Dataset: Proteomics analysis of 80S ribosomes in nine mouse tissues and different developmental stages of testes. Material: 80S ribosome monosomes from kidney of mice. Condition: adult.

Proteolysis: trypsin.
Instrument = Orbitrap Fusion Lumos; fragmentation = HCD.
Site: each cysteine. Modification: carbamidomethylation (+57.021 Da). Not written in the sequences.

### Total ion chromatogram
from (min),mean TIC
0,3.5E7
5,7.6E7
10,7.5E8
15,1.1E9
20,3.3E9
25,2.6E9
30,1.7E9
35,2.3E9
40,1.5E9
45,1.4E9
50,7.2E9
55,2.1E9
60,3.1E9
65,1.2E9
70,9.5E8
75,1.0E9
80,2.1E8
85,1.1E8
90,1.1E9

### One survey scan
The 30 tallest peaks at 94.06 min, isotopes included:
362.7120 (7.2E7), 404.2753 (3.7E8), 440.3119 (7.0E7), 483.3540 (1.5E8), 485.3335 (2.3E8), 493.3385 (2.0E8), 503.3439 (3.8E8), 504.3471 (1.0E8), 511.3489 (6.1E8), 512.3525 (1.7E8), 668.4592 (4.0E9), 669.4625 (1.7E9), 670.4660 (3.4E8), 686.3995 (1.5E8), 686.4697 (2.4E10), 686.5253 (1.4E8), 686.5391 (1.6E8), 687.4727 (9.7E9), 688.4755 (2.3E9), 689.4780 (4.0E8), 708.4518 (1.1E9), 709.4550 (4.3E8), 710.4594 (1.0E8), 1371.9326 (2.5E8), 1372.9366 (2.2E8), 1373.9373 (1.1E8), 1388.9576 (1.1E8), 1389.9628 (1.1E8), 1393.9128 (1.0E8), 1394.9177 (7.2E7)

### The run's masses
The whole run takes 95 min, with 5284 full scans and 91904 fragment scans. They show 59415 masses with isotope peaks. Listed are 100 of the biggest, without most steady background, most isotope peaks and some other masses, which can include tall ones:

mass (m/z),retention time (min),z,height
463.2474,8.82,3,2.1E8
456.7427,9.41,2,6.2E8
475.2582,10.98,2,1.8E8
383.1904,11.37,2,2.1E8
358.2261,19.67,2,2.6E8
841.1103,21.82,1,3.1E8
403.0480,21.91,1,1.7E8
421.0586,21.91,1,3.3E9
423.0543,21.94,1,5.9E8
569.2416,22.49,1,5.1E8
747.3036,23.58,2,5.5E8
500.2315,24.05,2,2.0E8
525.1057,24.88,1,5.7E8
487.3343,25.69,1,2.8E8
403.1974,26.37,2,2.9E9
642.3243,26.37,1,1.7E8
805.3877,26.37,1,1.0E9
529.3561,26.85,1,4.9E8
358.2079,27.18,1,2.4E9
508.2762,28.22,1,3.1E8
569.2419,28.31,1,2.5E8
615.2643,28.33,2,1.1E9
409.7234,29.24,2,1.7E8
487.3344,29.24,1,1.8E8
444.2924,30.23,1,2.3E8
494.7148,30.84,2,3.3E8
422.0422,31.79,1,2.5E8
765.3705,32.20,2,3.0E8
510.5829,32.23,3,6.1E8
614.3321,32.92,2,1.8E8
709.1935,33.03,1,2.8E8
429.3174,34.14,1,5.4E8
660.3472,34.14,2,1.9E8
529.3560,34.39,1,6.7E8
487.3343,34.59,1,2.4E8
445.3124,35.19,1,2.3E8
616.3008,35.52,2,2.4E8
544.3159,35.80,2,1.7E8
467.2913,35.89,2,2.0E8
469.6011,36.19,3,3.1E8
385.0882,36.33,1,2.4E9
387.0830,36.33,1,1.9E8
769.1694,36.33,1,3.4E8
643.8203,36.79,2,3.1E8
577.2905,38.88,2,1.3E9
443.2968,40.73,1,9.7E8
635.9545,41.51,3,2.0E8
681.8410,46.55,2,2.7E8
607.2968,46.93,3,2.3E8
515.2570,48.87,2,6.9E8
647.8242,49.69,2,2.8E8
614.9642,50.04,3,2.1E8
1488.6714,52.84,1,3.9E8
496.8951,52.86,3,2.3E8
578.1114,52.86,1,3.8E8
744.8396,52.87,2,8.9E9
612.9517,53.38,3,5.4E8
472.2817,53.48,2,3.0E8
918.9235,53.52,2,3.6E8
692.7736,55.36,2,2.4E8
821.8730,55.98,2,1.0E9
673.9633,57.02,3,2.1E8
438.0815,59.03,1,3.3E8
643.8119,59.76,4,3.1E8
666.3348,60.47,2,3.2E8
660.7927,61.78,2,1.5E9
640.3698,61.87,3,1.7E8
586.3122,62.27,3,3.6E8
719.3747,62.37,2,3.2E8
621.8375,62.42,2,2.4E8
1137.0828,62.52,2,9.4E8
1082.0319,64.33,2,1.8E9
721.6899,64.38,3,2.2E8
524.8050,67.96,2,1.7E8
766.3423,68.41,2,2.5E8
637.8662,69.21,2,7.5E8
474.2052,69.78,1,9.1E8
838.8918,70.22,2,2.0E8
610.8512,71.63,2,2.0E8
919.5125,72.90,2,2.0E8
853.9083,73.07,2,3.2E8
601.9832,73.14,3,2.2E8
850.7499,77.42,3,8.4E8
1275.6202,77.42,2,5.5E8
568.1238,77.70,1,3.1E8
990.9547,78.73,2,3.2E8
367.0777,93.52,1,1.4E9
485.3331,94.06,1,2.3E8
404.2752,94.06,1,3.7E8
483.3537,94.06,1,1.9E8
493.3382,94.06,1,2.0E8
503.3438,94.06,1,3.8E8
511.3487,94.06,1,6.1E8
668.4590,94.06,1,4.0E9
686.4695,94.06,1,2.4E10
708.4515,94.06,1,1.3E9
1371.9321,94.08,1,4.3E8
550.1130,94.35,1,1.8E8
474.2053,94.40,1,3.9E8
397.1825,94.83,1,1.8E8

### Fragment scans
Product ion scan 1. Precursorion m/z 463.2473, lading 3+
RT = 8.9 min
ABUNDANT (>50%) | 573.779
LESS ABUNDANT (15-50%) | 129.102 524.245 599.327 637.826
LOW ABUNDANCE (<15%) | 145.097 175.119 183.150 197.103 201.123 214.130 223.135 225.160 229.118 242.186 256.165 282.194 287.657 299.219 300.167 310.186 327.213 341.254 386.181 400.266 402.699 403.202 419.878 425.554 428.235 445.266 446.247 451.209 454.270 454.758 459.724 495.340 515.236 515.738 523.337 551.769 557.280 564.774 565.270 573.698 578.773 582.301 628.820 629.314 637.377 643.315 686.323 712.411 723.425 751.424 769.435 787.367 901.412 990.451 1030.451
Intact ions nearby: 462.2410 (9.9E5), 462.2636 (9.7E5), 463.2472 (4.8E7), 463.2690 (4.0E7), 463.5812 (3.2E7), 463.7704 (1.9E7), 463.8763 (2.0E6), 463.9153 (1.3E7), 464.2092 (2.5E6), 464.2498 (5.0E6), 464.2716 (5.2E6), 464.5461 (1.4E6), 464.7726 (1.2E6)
Match: IKVENTEENRR
Match confidence: 0.99
Peak labels: 175.119 -> y1, 201.123 -> VE-CO internal, 223.135 -> y3^2, 225.160 -> b2-NH3, 229.118 -> VE internal, 242.186 -> b2, 287.657 -> y4^2, 341.254 -> b3, 402.699 -> y6^2, 425.554 -> y10^3, 428.235 -> y3-NH3, 445.266 -> y3, 451.209 -> y7-NH3^2, 459.724 -> y7^2, 515.236 -> y8-H2O^2, 515.738 -> y8-H2O^2+i, 524.245 -> y8^2, 557.280 -> y4-NH3, 564.774 -> y9-H2O^2, 565.270 -> y9-NH3^2, 573.779 -> y9^2, 628.820 -> y10-H2O^2, 629.314 -> y10-NH3^2, 637.826 -> y10^2, 686.323 -> y5-NH3, 787.367 -> y6-NH3, 901.412 -> y7-NH3, 1030.451 -> y8-NH3
Probable co-eluting peptide: GRIPVNNR [z=2] - 214.130 -> b2, 327.213 -> b3, 403.202 -> y3, 523.337 -> b5, 599.327 -> y5, 637.377 -> b6, 712.411 -> y6, 751.424 -> b7

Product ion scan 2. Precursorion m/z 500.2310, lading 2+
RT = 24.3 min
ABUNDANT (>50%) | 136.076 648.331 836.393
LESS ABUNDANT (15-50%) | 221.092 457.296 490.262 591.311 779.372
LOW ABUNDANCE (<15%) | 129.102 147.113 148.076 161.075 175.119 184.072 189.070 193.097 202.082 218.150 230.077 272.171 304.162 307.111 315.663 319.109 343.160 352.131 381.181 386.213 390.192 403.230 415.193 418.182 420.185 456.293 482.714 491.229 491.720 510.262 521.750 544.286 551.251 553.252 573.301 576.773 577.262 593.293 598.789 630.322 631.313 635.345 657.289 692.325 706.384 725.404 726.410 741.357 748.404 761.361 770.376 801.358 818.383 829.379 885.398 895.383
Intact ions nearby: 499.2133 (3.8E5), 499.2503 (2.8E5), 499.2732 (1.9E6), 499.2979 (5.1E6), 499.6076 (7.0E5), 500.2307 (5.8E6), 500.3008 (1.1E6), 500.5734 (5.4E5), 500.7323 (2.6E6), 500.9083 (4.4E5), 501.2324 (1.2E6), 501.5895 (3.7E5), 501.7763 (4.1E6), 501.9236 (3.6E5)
Match: YGMGTSVER
Match confidence: 0.99
Peak labels: 136.076 -> immonium Y, 161.075 -> GM-CO internal, 175.119 -> y1, 189.070 -> GM internal, 193.097 -> a2, 221.092 -> b2, 304.162 -> y2, 315.663 -> y6-H2O^2, 352.131 -> b3, 381.181 -> y7-H2O^2, 390.192 -> y7^2, 403.230 -> y3, 490.262 -> y4, 491.229 -> parent-H2O^2, 491.720 -> parent-NH3^2, 573.301 -> y5-H2O, 591.311 -> y5, 630.322 -> y6-H2O, 648.331 -> y6, 761.361 -> y7-H2O, 779.372 -> y7, 818.383 -> y8-H2O, 836.393 -> y8

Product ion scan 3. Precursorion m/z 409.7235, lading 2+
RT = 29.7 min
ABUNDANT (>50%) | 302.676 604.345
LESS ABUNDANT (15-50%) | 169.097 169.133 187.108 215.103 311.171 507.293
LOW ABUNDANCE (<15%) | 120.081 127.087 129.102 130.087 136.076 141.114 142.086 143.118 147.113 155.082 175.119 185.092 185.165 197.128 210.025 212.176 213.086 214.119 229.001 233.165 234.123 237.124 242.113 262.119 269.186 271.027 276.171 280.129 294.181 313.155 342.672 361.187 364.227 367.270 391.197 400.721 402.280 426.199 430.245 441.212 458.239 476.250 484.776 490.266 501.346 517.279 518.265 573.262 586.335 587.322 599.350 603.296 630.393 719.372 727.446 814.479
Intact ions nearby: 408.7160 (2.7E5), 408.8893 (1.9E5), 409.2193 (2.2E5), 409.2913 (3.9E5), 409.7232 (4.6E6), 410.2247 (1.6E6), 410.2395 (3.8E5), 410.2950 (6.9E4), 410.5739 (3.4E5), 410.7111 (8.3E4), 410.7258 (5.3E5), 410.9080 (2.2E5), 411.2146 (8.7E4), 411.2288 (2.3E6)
Match: VDPVNFK
Match confidence: 0.95
Peak labels: 120.081 -> immonium F, 129.102 -> y1-H2O, 130.087 -> y1-NH3, 147.113 -> y1, 169.133 -> PV-CO internal, 185.092 -> DP-CO internal, 187.108 -> a2, 197.128 -> PV internal, 213.086 -> DP internal, 214.119 -> VN internal, 215.103 -> b2, 234.123 -> NF-CO internal, 262.119 -> NF internal, 276.171 -> y2-H2O, 294.181 -> y2, 302.676 -> y5^2, 311.171 -> PVN internal, 361.187 -> VNF internal, 391.197 -> y3-NH3, 400.721 -> parent-H2O^2, 426.199 -> DPVN internal, 458.239 -> PVNF internal, 490.266 -> y4-NH3, 507.293 -> y4, 587.322 -> y5-NH3, 604.345 -> y5, 719.372 -> y6
Probable co-eluting peptide: FIGPSPEVVRK [z=3] - 402.280 -> y3, 630.393 -> y5, 727.446 -> y6, 814.479 -> y7

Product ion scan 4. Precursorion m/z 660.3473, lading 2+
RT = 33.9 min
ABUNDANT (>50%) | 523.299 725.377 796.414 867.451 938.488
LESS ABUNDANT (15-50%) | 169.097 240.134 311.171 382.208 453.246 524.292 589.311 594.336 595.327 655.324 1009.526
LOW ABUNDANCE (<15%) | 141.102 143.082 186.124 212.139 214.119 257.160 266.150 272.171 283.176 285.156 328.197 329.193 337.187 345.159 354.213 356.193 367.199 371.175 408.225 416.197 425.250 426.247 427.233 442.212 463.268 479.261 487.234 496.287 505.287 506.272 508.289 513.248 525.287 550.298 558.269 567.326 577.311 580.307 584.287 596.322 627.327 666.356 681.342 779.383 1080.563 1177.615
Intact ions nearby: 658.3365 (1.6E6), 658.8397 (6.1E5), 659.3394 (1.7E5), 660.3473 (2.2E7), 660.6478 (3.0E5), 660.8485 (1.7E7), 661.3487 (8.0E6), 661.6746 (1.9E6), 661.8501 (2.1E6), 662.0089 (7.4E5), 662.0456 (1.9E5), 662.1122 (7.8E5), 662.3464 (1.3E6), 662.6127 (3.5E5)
Match: AAPAAAAAMAPPGPR
Match confidence: 0.99
Peak labels: 141.102 -> AP-CO internal, 143.082 -> b2, 169.097 -> AP internal, 212.139 -> a3, 214.119 -> AAA internal, 240.134 -> b3, 266.150 -> APP internal, 272.171 -> y2, 283.176 -> a4, 285.156 -> AAAA internal, 311.171 -> b4, 329.193 -> y3, 345.159 -> AAAM internal, 354.213 -> a5, 371.175 -> AMAP internal, 382.208 -> b5, 425.250 -> a6, 426.247 -> y4, 453.246 -> b6, 506.272 -> b7-H2O, 523.299 -> y5, 577.311 -> b8-H2O, 589.311 -> y13^2, 594.336 -> y6, 725.377 -> y7, 779.383 -> b10-H2O, 796.414 -> y8, 867.451 -> y9, 938.488 -> y10, 1009.526 -> y11, 1080.563 -> y12, 1177.615 -> y13

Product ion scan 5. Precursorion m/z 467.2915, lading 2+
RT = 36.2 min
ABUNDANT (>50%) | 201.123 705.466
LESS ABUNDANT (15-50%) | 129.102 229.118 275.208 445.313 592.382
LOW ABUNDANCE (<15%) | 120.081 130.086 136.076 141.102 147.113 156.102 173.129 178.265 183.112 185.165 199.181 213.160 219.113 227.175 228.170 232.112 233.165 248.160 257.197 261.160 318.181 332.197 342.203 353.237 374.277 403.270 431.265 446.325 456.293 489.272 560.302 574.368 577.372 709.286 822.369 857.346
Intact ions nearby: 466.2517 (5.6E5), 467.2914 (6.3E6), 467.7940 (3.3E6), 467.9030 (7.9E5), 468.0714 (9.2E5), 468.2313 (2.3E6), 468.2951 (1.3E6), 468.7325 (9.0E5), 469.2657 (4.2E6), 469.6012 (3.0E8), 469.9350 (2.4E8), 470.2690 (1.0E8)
Match: DIIFAVKK
Match confidence: 0.99
Peak labels: 120.081 -> immonium F, 129.102 -> y1-H2O, 130.086 -> y1-NH3, 147.113 -> y1, 199.181 -> II-CO internal, 201.123 -> a2, 219.113 -> FA internal, 227.175 -> II internal, 228.170 -> VK internal, 229.118 -> b2, 233.165 -> IF-CO internal, 257.197 -> y2-H2O, 261.160 -> IF internal, 275.208 -> y2, 318.181 -> FAV internal, 332.197 -> IFA internal, 342.203 -> b3, 353.237 -> y6^2, 374.277 -> y3, 431.265 -> IFAV internal, 445.313 -> y4, 489.272 -> b4, 592.382 -> y5, 705.466 -> y6

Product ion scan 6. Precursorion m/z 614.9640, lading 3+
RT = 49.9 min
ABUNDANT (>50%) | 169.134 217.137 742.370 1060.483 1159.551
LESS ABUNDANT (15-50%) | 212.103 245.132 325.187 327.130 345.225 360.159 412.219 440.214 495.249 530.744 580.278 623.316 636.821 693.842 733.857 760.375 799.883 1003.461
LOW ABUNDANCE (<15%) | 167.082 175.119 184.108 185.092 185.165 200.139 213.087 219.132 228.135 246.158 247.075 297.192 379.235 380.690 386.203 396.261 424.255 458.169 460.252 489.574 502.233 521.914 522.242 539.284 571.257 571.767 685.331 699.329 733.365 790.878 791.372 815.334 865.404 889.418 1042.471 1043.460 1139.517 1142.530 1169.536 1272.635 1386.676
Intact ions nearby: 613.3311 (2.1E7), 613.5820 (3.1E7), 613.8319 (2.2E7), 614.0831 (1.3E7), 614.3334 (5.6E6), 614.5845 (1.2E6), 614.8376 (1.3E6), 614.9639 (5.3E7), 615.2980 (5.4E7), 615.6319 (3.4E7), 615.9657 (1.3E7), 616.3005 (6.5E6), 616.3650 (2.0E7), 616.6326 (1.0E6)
Match: IMDPNIVGNEHYDVAR
Match confidence: 0.99
Peak labels: 175.119 -> y1, 184.108 -> PN-CO internal, 185.092 -> DP-CO internal, 200.139 -> NI-CO internal, 212.103 -> PN internal, 213.087 -> DP internal, 217.137 -> a2, 228.135 -> NI internal, 245.132 -> b2, 246.158 -> y2, 247.075 -> MD internal, 325.187 -> PNI internal, 327.130 -> DPN internal, 345.225 -> y3, 360.159 -> b3, 380.690 -> y6^2, 424.255 -> PNIV internal, 440.214 -> DPNI internal, 458.169 -> MDPN internal, 460.252 -> y4, 495.249 -> y13^3, 502.233 -> y8^2, 530.744 -> y9^2, 571.257 -> b5, 571.767 -> y10-NH3^2, 580.278 -> y10^2, 623.316 -> y5, 636.821 -> y11^2, 685.331 -> y12-NH3^2, 693.842 -> y12^2, 733.365 -> y13-H2O^2, 733.857 -> y13-NH3^2, 742.370 -> y13^2, 760.375 -> y6, 790.878 -> y14-H2O^2, 791.372 -> y14-NH3^2, 799.883 -> y14^2, 865.404 -> y15^2, 889.418 -> y7, 1003.461 -> y8, 1042.471 -> y9-H2O, 1043.460 -> y9-NH3, 1060.483 -> y9, 1142.530 -> y10-NH3, 1159.551 -> y10, 1272.635 -> y11, 1386.676 -> y12

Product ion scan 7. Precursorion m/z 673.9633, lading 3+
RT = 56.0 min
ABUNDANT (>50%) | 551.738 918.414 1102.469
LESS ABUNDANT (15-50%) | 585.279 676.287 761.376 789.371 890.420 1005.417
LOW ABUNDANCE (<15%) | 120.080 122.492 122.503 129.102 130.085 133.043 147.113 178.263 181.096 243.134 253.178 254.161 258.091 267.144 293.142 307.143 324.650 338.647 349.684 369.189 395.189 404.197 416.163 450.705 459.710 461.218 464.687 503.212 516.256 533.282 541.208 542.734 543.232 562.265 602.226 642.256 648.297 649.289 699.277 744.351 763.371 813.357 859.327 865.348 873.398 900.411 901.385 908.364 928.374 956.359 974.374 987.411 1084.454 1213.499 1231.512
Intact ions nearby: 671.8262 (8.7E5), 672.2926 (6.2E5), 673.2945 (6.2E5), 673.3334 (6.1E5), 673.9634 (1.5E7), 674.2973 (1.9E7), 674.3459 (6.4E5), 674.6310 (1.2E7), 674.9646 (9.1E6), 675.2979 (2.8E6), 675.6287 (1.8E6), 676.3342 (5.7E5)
Match: GLM(ox)CPDHKEEVTHYCK
Match confidence: 0.85
Peak labels: 129.102 -> y1-H2O, 130.085 -> y1-NH3, 133.043 -> immonium C(cam), 147.113 -> y1, 307.143 -> y2, 395.189 -> y6-H2O^2, 404.197 -> y6^2, 459.710 -> y7-H2O^2, 542.734 -> b9^2, 543.232 -> b9^2+i, 789.371 -> y6-H2O, 918.414 -> y7-H2O, 928.374 -> b15-H2O^2, 1084.454 -> b9, 1213.499 -> b10

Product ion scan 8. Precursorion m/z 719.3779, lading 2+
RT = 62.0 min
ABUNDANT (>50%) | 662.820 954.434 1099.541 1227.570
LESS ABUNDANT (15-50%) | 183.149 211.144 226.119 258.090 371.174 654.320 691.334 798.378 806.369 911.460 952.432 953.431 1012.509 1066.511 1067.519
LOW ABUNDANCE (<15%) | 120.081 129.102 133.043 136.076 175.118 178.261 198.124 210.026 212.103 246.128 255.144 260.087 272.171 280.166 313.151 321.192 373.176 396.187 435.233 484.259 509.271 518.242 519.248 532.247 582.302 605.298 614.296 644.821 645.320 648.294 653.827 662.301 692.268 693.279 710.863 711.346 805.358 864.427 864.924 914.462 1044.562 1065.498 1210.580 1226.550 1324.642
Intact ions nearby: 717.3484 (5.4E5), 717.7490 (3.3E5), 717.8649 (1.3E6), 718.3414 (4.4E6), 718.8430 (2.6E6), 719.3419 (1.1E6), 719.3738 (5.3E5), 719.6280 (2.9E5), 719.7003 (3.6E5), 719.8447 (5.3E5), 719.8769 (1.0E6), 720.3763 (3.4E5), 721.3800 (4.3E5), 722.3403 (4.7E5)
Match: IPQSTLSEFYPR
Match confidence: 0.90
Peak labels: 120.081 -> immonium F, 136.076 -> immonium Y, 175.118 -> y1, 183.149 -> a2, 198.124 -> PQ-CO internal, 211.144 -> b2, 226.119 -> PQ internal, 255.144 -> y2-NH3, 272.171 -> y2, 313.151 -> PQS internal, 321.192 -> b3-H2O, 435.233 -> y3, 509.271 -> b5-H2O, 582.302 -> y4, 605.298 -> y10-H2O^2, 614.296 -> y10^2, 653.827 -> y11-H2O^2, 654.320 -> y11-NH3^2, 662.820 -> y11^2, 710.863 -> parent-NH3^2, 711.346 -> y5, 798.378 -> y6, 911.460 -> y7, 1012.509 -> y8, 1099.541 -> y9, 1210.580 -> y10-NH3, 1324.642 -> y11
Probable co-eluting peptide: LPCIFICENNR [z=2] - 371.174 -> b3, 484.259 -> b4, 532.247 -> y4, 805.358 -> y6, 952.432 -> y7

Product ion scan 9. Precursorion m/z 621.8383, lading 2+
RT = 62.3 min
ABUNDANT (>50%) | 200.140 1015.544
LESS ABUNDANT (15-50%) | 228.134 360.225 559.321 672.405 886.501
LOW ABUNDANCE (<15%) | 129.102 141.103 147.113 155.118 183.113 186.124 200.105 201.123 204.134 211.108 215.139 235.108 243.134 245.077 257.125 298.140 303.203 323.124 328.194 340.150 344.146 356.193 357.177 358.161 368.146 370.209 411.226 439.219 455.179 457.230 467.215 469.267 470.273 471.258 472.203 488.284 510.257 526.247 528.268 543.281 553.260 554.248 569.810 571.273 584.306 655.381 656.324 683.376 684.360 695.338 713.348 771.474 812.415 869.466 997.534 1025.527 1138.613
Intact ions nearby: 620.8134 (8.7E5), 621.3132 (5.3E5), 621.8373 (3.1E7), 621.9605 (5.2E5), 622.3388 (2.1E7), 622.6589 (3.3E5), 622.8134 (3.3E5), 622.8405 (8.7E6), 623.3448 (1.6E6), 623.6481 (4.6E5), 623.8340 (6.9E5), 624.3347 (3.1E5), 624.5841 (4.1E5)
Match: NIEDVIAQGVGK
Match confidence: 0.99
Peak labels: 129.102 -> y1-H2O, 147.113 -> y1, 186.124 -> y2-H2O, 200.105 -> AQ internal, 200.140 -> a2, 204.134 -> y2, 211.108 -> b2-NH3, 215.139 -> IE-CO internal, 228.134 -> b2, 243.134 -> IE internal, 245.077 -> ED internal, 257.125 -> AQG internal, 303.203 -> y3, 328.194 -> y7-NH3^2, 340.150 -> b3-NH3, 344.146 -> EDV internal, 356.193 -> AQGV internal, 357.177 -> b3, 358.161 -> IED internal, 360.225 -> y4, 370.209 -> IAQG internal, 455.179 -> b4-NH3, 457.230 -> IEDV internal, 471.258 -> y5-NH3, 472.203 -> b4, 488.284 -> y5, 543.281 -> a5, 553.260 -> b5-H2O, 554.248 -> b5-NH3, 559.321 -> y6, 571.273 -> b5, 655.381 -> y7-NH3, 672.405 -> y7, 684.360 -> b6, 771.474 -> y8, 886.501 -> y9, 997.534 -> y10-H2O, 1015.544 -> y10

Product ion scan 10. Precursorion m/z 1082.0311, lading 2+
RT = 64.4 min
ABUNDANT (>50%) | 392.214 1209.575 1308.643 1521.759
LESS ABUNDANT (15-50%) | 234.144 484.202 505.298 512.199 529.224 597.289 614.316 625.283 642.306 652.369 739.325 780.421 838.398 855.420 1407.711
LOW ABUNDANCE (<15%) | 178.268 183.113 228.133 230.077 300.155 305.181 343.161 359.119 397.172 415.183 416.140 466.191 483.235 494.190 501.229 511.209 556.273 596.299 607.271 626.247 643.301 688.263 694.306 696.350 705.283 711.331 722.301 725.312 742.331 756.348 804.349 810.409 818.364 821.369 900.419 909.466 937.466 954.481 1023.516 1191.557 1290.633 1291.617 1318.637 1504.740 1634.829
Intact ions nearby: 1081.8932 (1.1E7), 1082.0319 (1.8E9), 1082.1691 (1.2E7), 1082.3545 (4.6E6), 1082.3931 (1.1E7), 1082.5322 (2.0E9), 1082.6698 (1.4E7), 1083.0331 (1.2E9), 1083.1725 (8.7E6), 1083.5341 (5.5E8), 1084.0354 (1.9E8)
Match: LGEDNINVVEGNEQFISASK
Match confidence: 0.99
Peak labels: 228.133 -> NI internal, 230.077 -> DN internal, 234.144 -> y2, 300.155 -> b3, 305.181 -> y3, 343.161 -> DNI internal, 359.119 -> EDN internal, 392.214 -> y4, 397.172 -> b4-H2O, 415.183 -> b4, 416.140 -> GEDN internal, 501.229 -> a5, 505.298 -> y5, 512.199 -> b5-NH3, 529.224 -> b5, 614.316 -> a6, 625.283 -> b6-NH3, 642.306 -> b6, 652.369 -> y6, 739.325 -> b7-NH3, 756.348 -> b7, 780.421 -> y7, 838.398 -> b8-NH3, 855.420 -> b8, 909.466 -> y8, 937.466 -> b9-NH3, 954.481 -> b9, 1023.516 -> y9, 1191.557 -> y11-H2O, 1209.575 -> y11, 1290.633 -> y12-H2O, 1291.617 -> y12-NH3, 1308.643 -> y12, 1407.711 -> y13, 1521.759 -> y14, 1634.829 -> y15

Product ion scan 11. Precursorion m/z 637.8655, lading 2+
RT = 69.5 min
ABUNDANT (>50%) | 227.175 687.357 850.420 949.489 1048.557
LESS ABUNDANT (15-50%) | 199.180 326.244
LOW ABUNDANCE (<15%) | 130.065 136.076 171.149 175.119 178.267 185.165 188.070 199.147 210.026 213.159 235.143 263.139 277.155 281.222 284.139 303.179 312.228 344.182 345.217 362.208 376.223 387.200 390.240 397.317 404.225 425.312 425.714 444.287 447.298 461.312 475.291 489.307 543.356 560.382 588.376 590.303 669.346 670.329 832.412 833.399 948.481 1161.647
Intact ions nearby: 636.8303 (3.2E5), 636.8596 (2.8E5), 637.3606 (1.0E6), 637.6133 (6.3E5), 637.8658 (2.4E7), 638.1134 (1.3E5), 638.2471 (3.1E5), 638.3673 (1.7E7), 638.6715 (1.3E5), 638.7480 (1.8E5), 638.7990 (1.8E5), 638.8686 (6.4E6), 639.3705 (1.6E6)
Match: LLVVYPWTQR
Match confidence: 0.99
Peak labels: 136.076 -> immonium Y, 175.119 -> y1, 185.165 -> LV-CO internal, 199.180 -> a2, 213.159 -> LV internal, 227.175 -> b2, 235.143 -> VY-CO internal, 263.139 -> VY internal, 284.139 -> PW internal, 303.179 -> y2, 312.228 -> LVV internal, 326.244 -> b3, 344.182 -> y5^2, 362.208 -> VVY internal, 387.200 -> y3-NH3, 397.317 -> a4, 404.225 -> y3, 425.312 -> b4, 425.714 -> y6^2, 475.291 -> LVVY internal, 560.382 -> a5, 588.376 -> b5, 590.303 -> y4, 669.346 -> y5-H2O, 670.329 -> y5-NH3, 687.357 -> y5, 832.412 -> y6-H2O, 833.399 -> y6-NH3, 850.420 -> y6, 949.489 -> y7, 1048.557 -> y8, 1161.647 -> y9

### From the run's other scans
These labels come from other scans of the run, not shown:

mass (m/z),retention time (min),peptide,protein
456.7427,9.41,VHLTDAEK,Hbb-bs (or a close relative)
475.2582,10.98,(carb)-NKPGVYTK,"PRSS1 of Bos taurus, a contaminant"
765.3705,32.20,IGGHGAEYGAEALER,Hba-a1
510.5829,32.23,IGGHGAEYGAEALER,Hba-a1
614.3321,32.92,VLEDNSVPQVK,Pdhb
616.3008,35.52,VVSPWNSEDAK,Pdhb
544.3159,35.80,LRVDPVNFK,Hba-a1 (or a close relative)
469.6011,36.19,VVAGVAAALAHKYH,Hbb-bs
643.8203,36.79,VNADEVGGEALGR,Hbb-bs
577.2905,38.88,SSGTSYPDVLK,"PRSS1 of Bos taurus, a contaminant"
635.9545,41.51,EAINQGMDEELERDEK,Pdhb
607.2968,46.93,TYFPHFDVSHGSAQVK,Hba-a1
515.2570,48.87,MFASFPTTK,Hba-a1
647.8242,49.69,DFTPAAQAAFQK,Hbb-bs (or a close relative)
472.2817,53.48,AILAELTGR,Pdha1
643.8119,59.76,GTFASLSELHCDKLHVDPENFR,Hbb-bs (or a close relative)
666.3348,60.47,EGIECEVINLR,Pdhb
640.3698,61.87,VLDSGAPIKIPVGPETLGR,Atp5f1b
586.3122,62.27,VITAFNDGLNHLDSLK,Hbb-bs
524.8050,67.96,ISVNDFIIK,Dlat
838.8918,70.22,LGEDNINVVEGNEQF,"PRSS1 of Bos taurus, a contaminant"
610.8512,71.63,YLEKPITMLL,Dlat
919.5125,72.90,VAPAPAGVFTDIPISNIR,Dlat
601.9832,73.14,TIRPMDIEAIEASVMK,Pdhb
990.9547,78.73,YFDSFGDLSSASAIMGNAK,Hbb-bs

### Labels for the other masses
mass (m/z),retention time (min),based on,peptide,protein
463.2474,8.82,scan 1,IKVENTEENRR,Aldob
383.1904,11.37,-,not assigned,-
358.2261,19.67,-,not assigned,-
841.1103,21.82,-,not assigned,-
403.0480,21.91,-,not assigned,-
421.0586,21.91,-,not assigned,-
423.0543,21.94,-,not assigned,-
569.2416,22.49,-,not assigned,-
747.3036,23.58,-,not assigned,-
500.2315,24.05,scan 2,YGMGTSVER,Pdha1
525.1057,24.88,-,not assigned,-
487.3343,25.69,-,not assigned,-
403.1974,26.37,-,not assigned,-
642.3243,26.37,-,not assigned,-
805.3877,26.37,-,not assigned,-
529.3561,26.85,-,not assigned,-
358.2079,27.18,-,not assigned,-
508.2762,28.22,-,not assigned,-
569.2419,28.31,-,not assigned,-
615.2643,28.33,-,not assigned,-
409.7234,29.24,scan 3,VDPVNFK,Hba-a1 (or a close relative)
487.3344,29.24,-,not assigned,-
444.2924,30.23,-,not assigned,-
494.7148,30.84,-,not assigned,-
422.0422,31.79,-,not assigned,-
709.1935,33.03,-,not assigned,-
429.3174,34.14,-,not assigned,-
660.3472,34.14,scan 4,AAPAAAAAMAPPGPR,Dlat
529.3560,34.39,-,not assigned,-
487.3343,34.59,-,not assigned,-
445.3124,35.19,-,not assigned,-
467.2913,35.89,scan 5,DIIFAVKK,Pdhb
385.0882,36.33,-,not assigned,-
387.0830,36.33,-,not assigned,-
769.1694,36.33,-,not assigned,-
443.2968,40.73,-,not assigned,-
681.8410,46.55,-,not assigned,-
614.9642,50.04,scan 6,IMDPNIVGNEHYDVAR,Atp5f1b
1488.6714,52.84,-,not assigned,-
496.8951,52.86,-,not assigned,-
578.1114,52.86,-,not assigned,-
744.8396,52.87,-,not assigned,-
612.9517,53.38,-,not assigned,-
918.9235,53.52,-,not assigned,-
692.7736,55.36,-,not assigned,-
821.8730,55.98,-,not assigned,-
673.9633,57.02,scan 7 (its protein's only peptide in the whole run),GLM(ox)CPDHKEEVTHYCK,Trim46 (rests on one peptide)
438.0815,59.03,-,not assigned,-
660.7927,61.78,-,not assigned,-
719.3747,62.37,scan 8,IPQSTLSEFYPR,Atp6v1b2
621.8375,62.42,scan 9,NIEDVIAQGVGK,Rplp2
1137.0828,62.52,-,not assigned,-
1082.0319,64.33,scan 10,LGEDNINVVEGNEQFISASK,"PRSS1 of Bos taurus, a contaminant"
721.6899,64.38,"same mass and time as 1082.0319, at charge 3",LGEDNINVVEGNEQFISASK,"PRSS1 of Bos taurus, a contaminant"
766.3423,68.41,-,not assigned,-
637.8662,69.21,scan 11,LLVVYPWTQR,Hbb-bs (or a close relative)
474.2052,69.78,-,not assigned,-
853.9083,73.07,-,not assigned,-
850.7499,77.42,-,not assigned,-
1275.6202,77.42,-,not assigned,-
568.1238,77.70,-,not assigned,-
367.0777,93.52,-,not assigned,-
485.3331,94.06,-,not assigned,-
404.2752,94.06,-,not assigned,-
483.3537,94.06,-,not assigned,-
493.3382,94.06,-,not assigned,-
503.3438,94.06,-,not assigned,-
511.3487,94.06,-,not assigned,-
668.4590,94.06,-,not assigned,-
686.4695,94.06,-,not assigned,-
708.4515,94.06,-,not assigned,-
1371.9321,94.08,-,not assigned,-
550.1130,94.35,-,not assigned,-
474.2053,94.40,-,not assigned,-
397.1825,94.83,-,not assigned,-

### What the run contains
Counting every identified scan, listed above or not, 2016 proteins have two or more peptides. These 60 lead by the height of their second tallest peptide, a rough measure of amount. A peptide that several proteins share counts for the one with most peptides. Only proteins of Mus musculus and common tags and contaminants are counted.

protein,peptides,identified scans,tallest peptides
"Serine protease 1 (PRSS1, P00760, Bos taurus), a common contaminant",44,137,4.1E9 1.8E9 1.3E9
"Beta-globin (Hbb-bs, A8DUK4)",50,132,7.5E8 6.2E8 3.6E8
"Alpha globin 1 (Hba-a1, Q91VB8)",32,84,6.9E8 6.1E8 2.3E8
"Pyruvate dehydrogenase E1 component subunit beta, mitochondrial (Pdhb, Q9D051)",42,133,4.2E8 3.2E8 2.4E8
"Pyruvate dehydrogenase E1 component subunit alpha, somatic form, mitochondrial (Pdha1, P35486)",65,204,3.0E8 2.2E8 2.0E8
"Dihydrolipoyllysine-residue acetyltransferase component of pyruvate dehydrogenase complex, mitochondrial (Dlat, Q8BMF4)",50,151,3.6E8 2.0E8 2.0E8
"ATP synthase F(1) complex catalytic subunit beta, mitochondrial (Atp5f1b, P56480)",41,129,2.1E8 1.7E8 1.6E8
"Actin, cytoplasmic 1 (Actb, P60710)",44,108,1.6E8 1.4E8 1.2E8
"Small ribosomal subunit protein eS8 (Rps8, P62242)",26,41,1.2E8 1.1E8 5.1E7
"ATP synthase F(1) complex subunit alpha, mitochondrial (Atp5f1a, Q03265)",68,139,1.4E8 1.0E8 8.4E7
"Large ribosomal subunit protein eL32 (Rpl32, P62911)",17,41,1.0E8 9.7E7 6.4E7
"Albumin (Alb, P07724)",62,120,1.1E8 9.6E7 7.3E7
"Large ribosomal subunit protein eL6 (Rpl6, P47911)",29,61,8.9E7 8.2E7 6.9E7
"Large ribosomal subunit protein uL10 (Rplp0, P14869)",20,41,1.7E8 8.1E7 5.1E7
"Small ribosomal subunit protein eS19 (Rps19, Q9CZX8)",22,51,1.1E8 7.7E7 6.3E7
"Large ribosomal subunit protein uL4 (Rpl4, Q9D8E6)",54,117,1.0E8 7.6E7 6.5E7
"Large ribosomal subunit protein eL13 (Rpl13, P47963)",23,48,1.2E8 7.6E7 7.4E7
"Large ribosomal subunit protein P2 (Rplp2, P99027)",15,28,2.4E8 7.6E7 6.5E7
"Large ribosomal subunit protein eL29 (Rpl29, P47915)",16,27,1.5E8 7.5E7 3.8E7
"Large ribosomal subunit protein eL21 (Rpl21, O09167)",17,29,9.0E7 7.4E7 5.7E7
"Small ribosomal subunit protein uS3 (Rps3, P62908)",44,92,7.4E7 7.3E7 5.9E7
"Peroxiredoxin-5, mitochondrial (Prdx5, P99029)",13,36,8.3E7 7.2E7 3.9E7
"Aldo-keto reductase family 1 member A1 (Akr1a1, Q9JII6)",29,58,7.4E7 7.1E7 2.5E7
"Large ribosomal subunit protein eL30 (Rpl30, P62889)",14,30,9.8E7 7.1E7 6.3E7
"Small ribosomal subunit protein eS1 (Rps3a, P97351)",55,105,1.3E8 7.0E7 6.5E7
"Small ribosomal subunit protein uS2 (Rpsa, P14206)",17,42,9.6E7 7.0E7 5.4E7
"Large ribosomal subunit protein eL8 (Rpl7a, P12970)",33,61,9.0E7 6.5E7 5.4E7
"Large ribosomal subunit protein uL3 (Rpl3, P27659)",50,85,8.1E7 6.4E7 5.1E7
"Large ribosomal subunit protein uL11 (Rpl12, P35979)",14,29,6.2E7 6.2E7 5.1E7
"Small ribosomal subunit protein uS13 (Rps18, P62270)",27,49,8.6E7 6.1E7 5.5E7
"Large ribosomal subunit protein uL14 (Rpl23, P62830)",15,41,9.7E7 6.1E7 5.8E7
"Small ribosomal subunit protein uS12 (Rps23, P62267)",9,15,7.7E7 6.1E7 4.3E7
"Fructose-bisphosphate aldolase B (Aldob, Q91Y97)",40,77,2.1E8 6.0E7 5.9E7
"Small ribosomal subunit protein uS5 (Rps2, P25444)",25,46,1.1E8 6.0E7 5.1E7
"Small ribosomal subunit protein eS27 (Rps27, Q6ZWU9)",8,11,6.0E7 5.9E7 2.4E7
"Large ribosomal subunit protein eL24 (Rpl24, Q8BP67)",14,34,6.7E7 5.8E7 3.9E7
"Small ribosomal subunit protein eS4 (Rps4x, P62702)",29,64,5.7E7 5.4E7 3.8E7
"Large ribosomal subunit protein eL15 (Rpl15, Q9CZM2)",19,36,7.5E7 5.4E7 4.7E7
"Large ribosomal subunit protein eL28 (Rpl28, P41105)",17,32,5.5E7 5.4E7 3.7E7
"Large ribosomal subunit protein uL29 (Rpl35, Q6ZWV7)",9,24,6.1E7 5.4E7 3.9E7
"Long-chain fatty acid transport protein 2 (Slc27a2, O35488)",50,82,6.2E7 5.3E7 4.7E7
"Dihydrolipoyllysine-residue succinyltransferase component of 2-oxoglutarate dehydrogenase complex, mitochondrial (Dlst, Q9D2G2)",18,37,6.8E7 5.2E7 4.7E7
"Large ribosomal subunit protein uL18 (Rpl5, P47962)",37,72,7.7E7 5.1E7 5.0E7
"Large ribosomal subunit protein uL24 (Rpl26, P61255)",21,45,1.3E8 5.1E7 4.4E7
"Large ribosomal subunit protein eL31 (Rpl31, P62900)",14,27,1.3E8 5.1E7 4.2E7
"Small ribosomal subunit protein eS25 (Rps25, P62852)",16,26,7.7E7 5.1E7 5.1E7
"Large ribosomal subunit protein eL34 (Rpl34, Q9D1R9)",12,22,1.2E8 5.1E7 5.0E7
"Small ribosomal subunit protein uS7 (Rps5, P97461)",16,31,6.0E7 5.0E7 3.1E7
"Pyruvate dehydrogenase protein X component, mitochondrial (Pdhx, Q8BKZ9)",28,52,5.8E7 4.9E7 4.6E7
"Glyceraldehyde-3-phosphate dehydrogenase (Gapdh, P16858)",27,48,6.8E7 4.9E7 4.3E7
"Large ribosomal subunit protein uL2 (Rpl8, P62918)",25,50,7.7E7 4.8E7 3.4E7
"Small ribosomal subunit protein uS17 (Rps11, P62281)",30,56,7.3E7 4.7E7 4.1E7
"Small ribosomal subunit protein uS4 (Rps9, Q6ZWN5)",25,38,4.8E7 4.7E7 4.2E7
"Malate dehydrogenase, cytoplasmic (Mdh1, P14152)",23,36,4.7E7 4.7E7 2.9E7
"ATP synthase F(1) complex subunit gamma, mitochondrial (Atp5f1c, Q91VR2)",24,39,5.0E7 4.6E7 2.0E7
"Large ribosomal subunit protein eL27 (Rpl27, P61358)",16,29,8.6E7 4.6E7 4.5E7
"Dihydrolipoyl dehydrogenase, mitochondrial (Dld, O08749)",37,71,4.6E7 4.5E7 4.3E7
"Large ribosomal subunit protein uL30 (Rpl7, P14148)",36,63,7.3E7 4.5E7 4.2E7
"Large ribosomal subunit protein uL13 (Rpl13a, P19253)",24,54,6.2E7 4.5E7 2.8E7
"N-acyl-aromatic-L-amino acid amidohydrolase (carboxylate-forming) (Acy3, Q91XE4)",17,35,6.3E7 4.5E7 4.2E7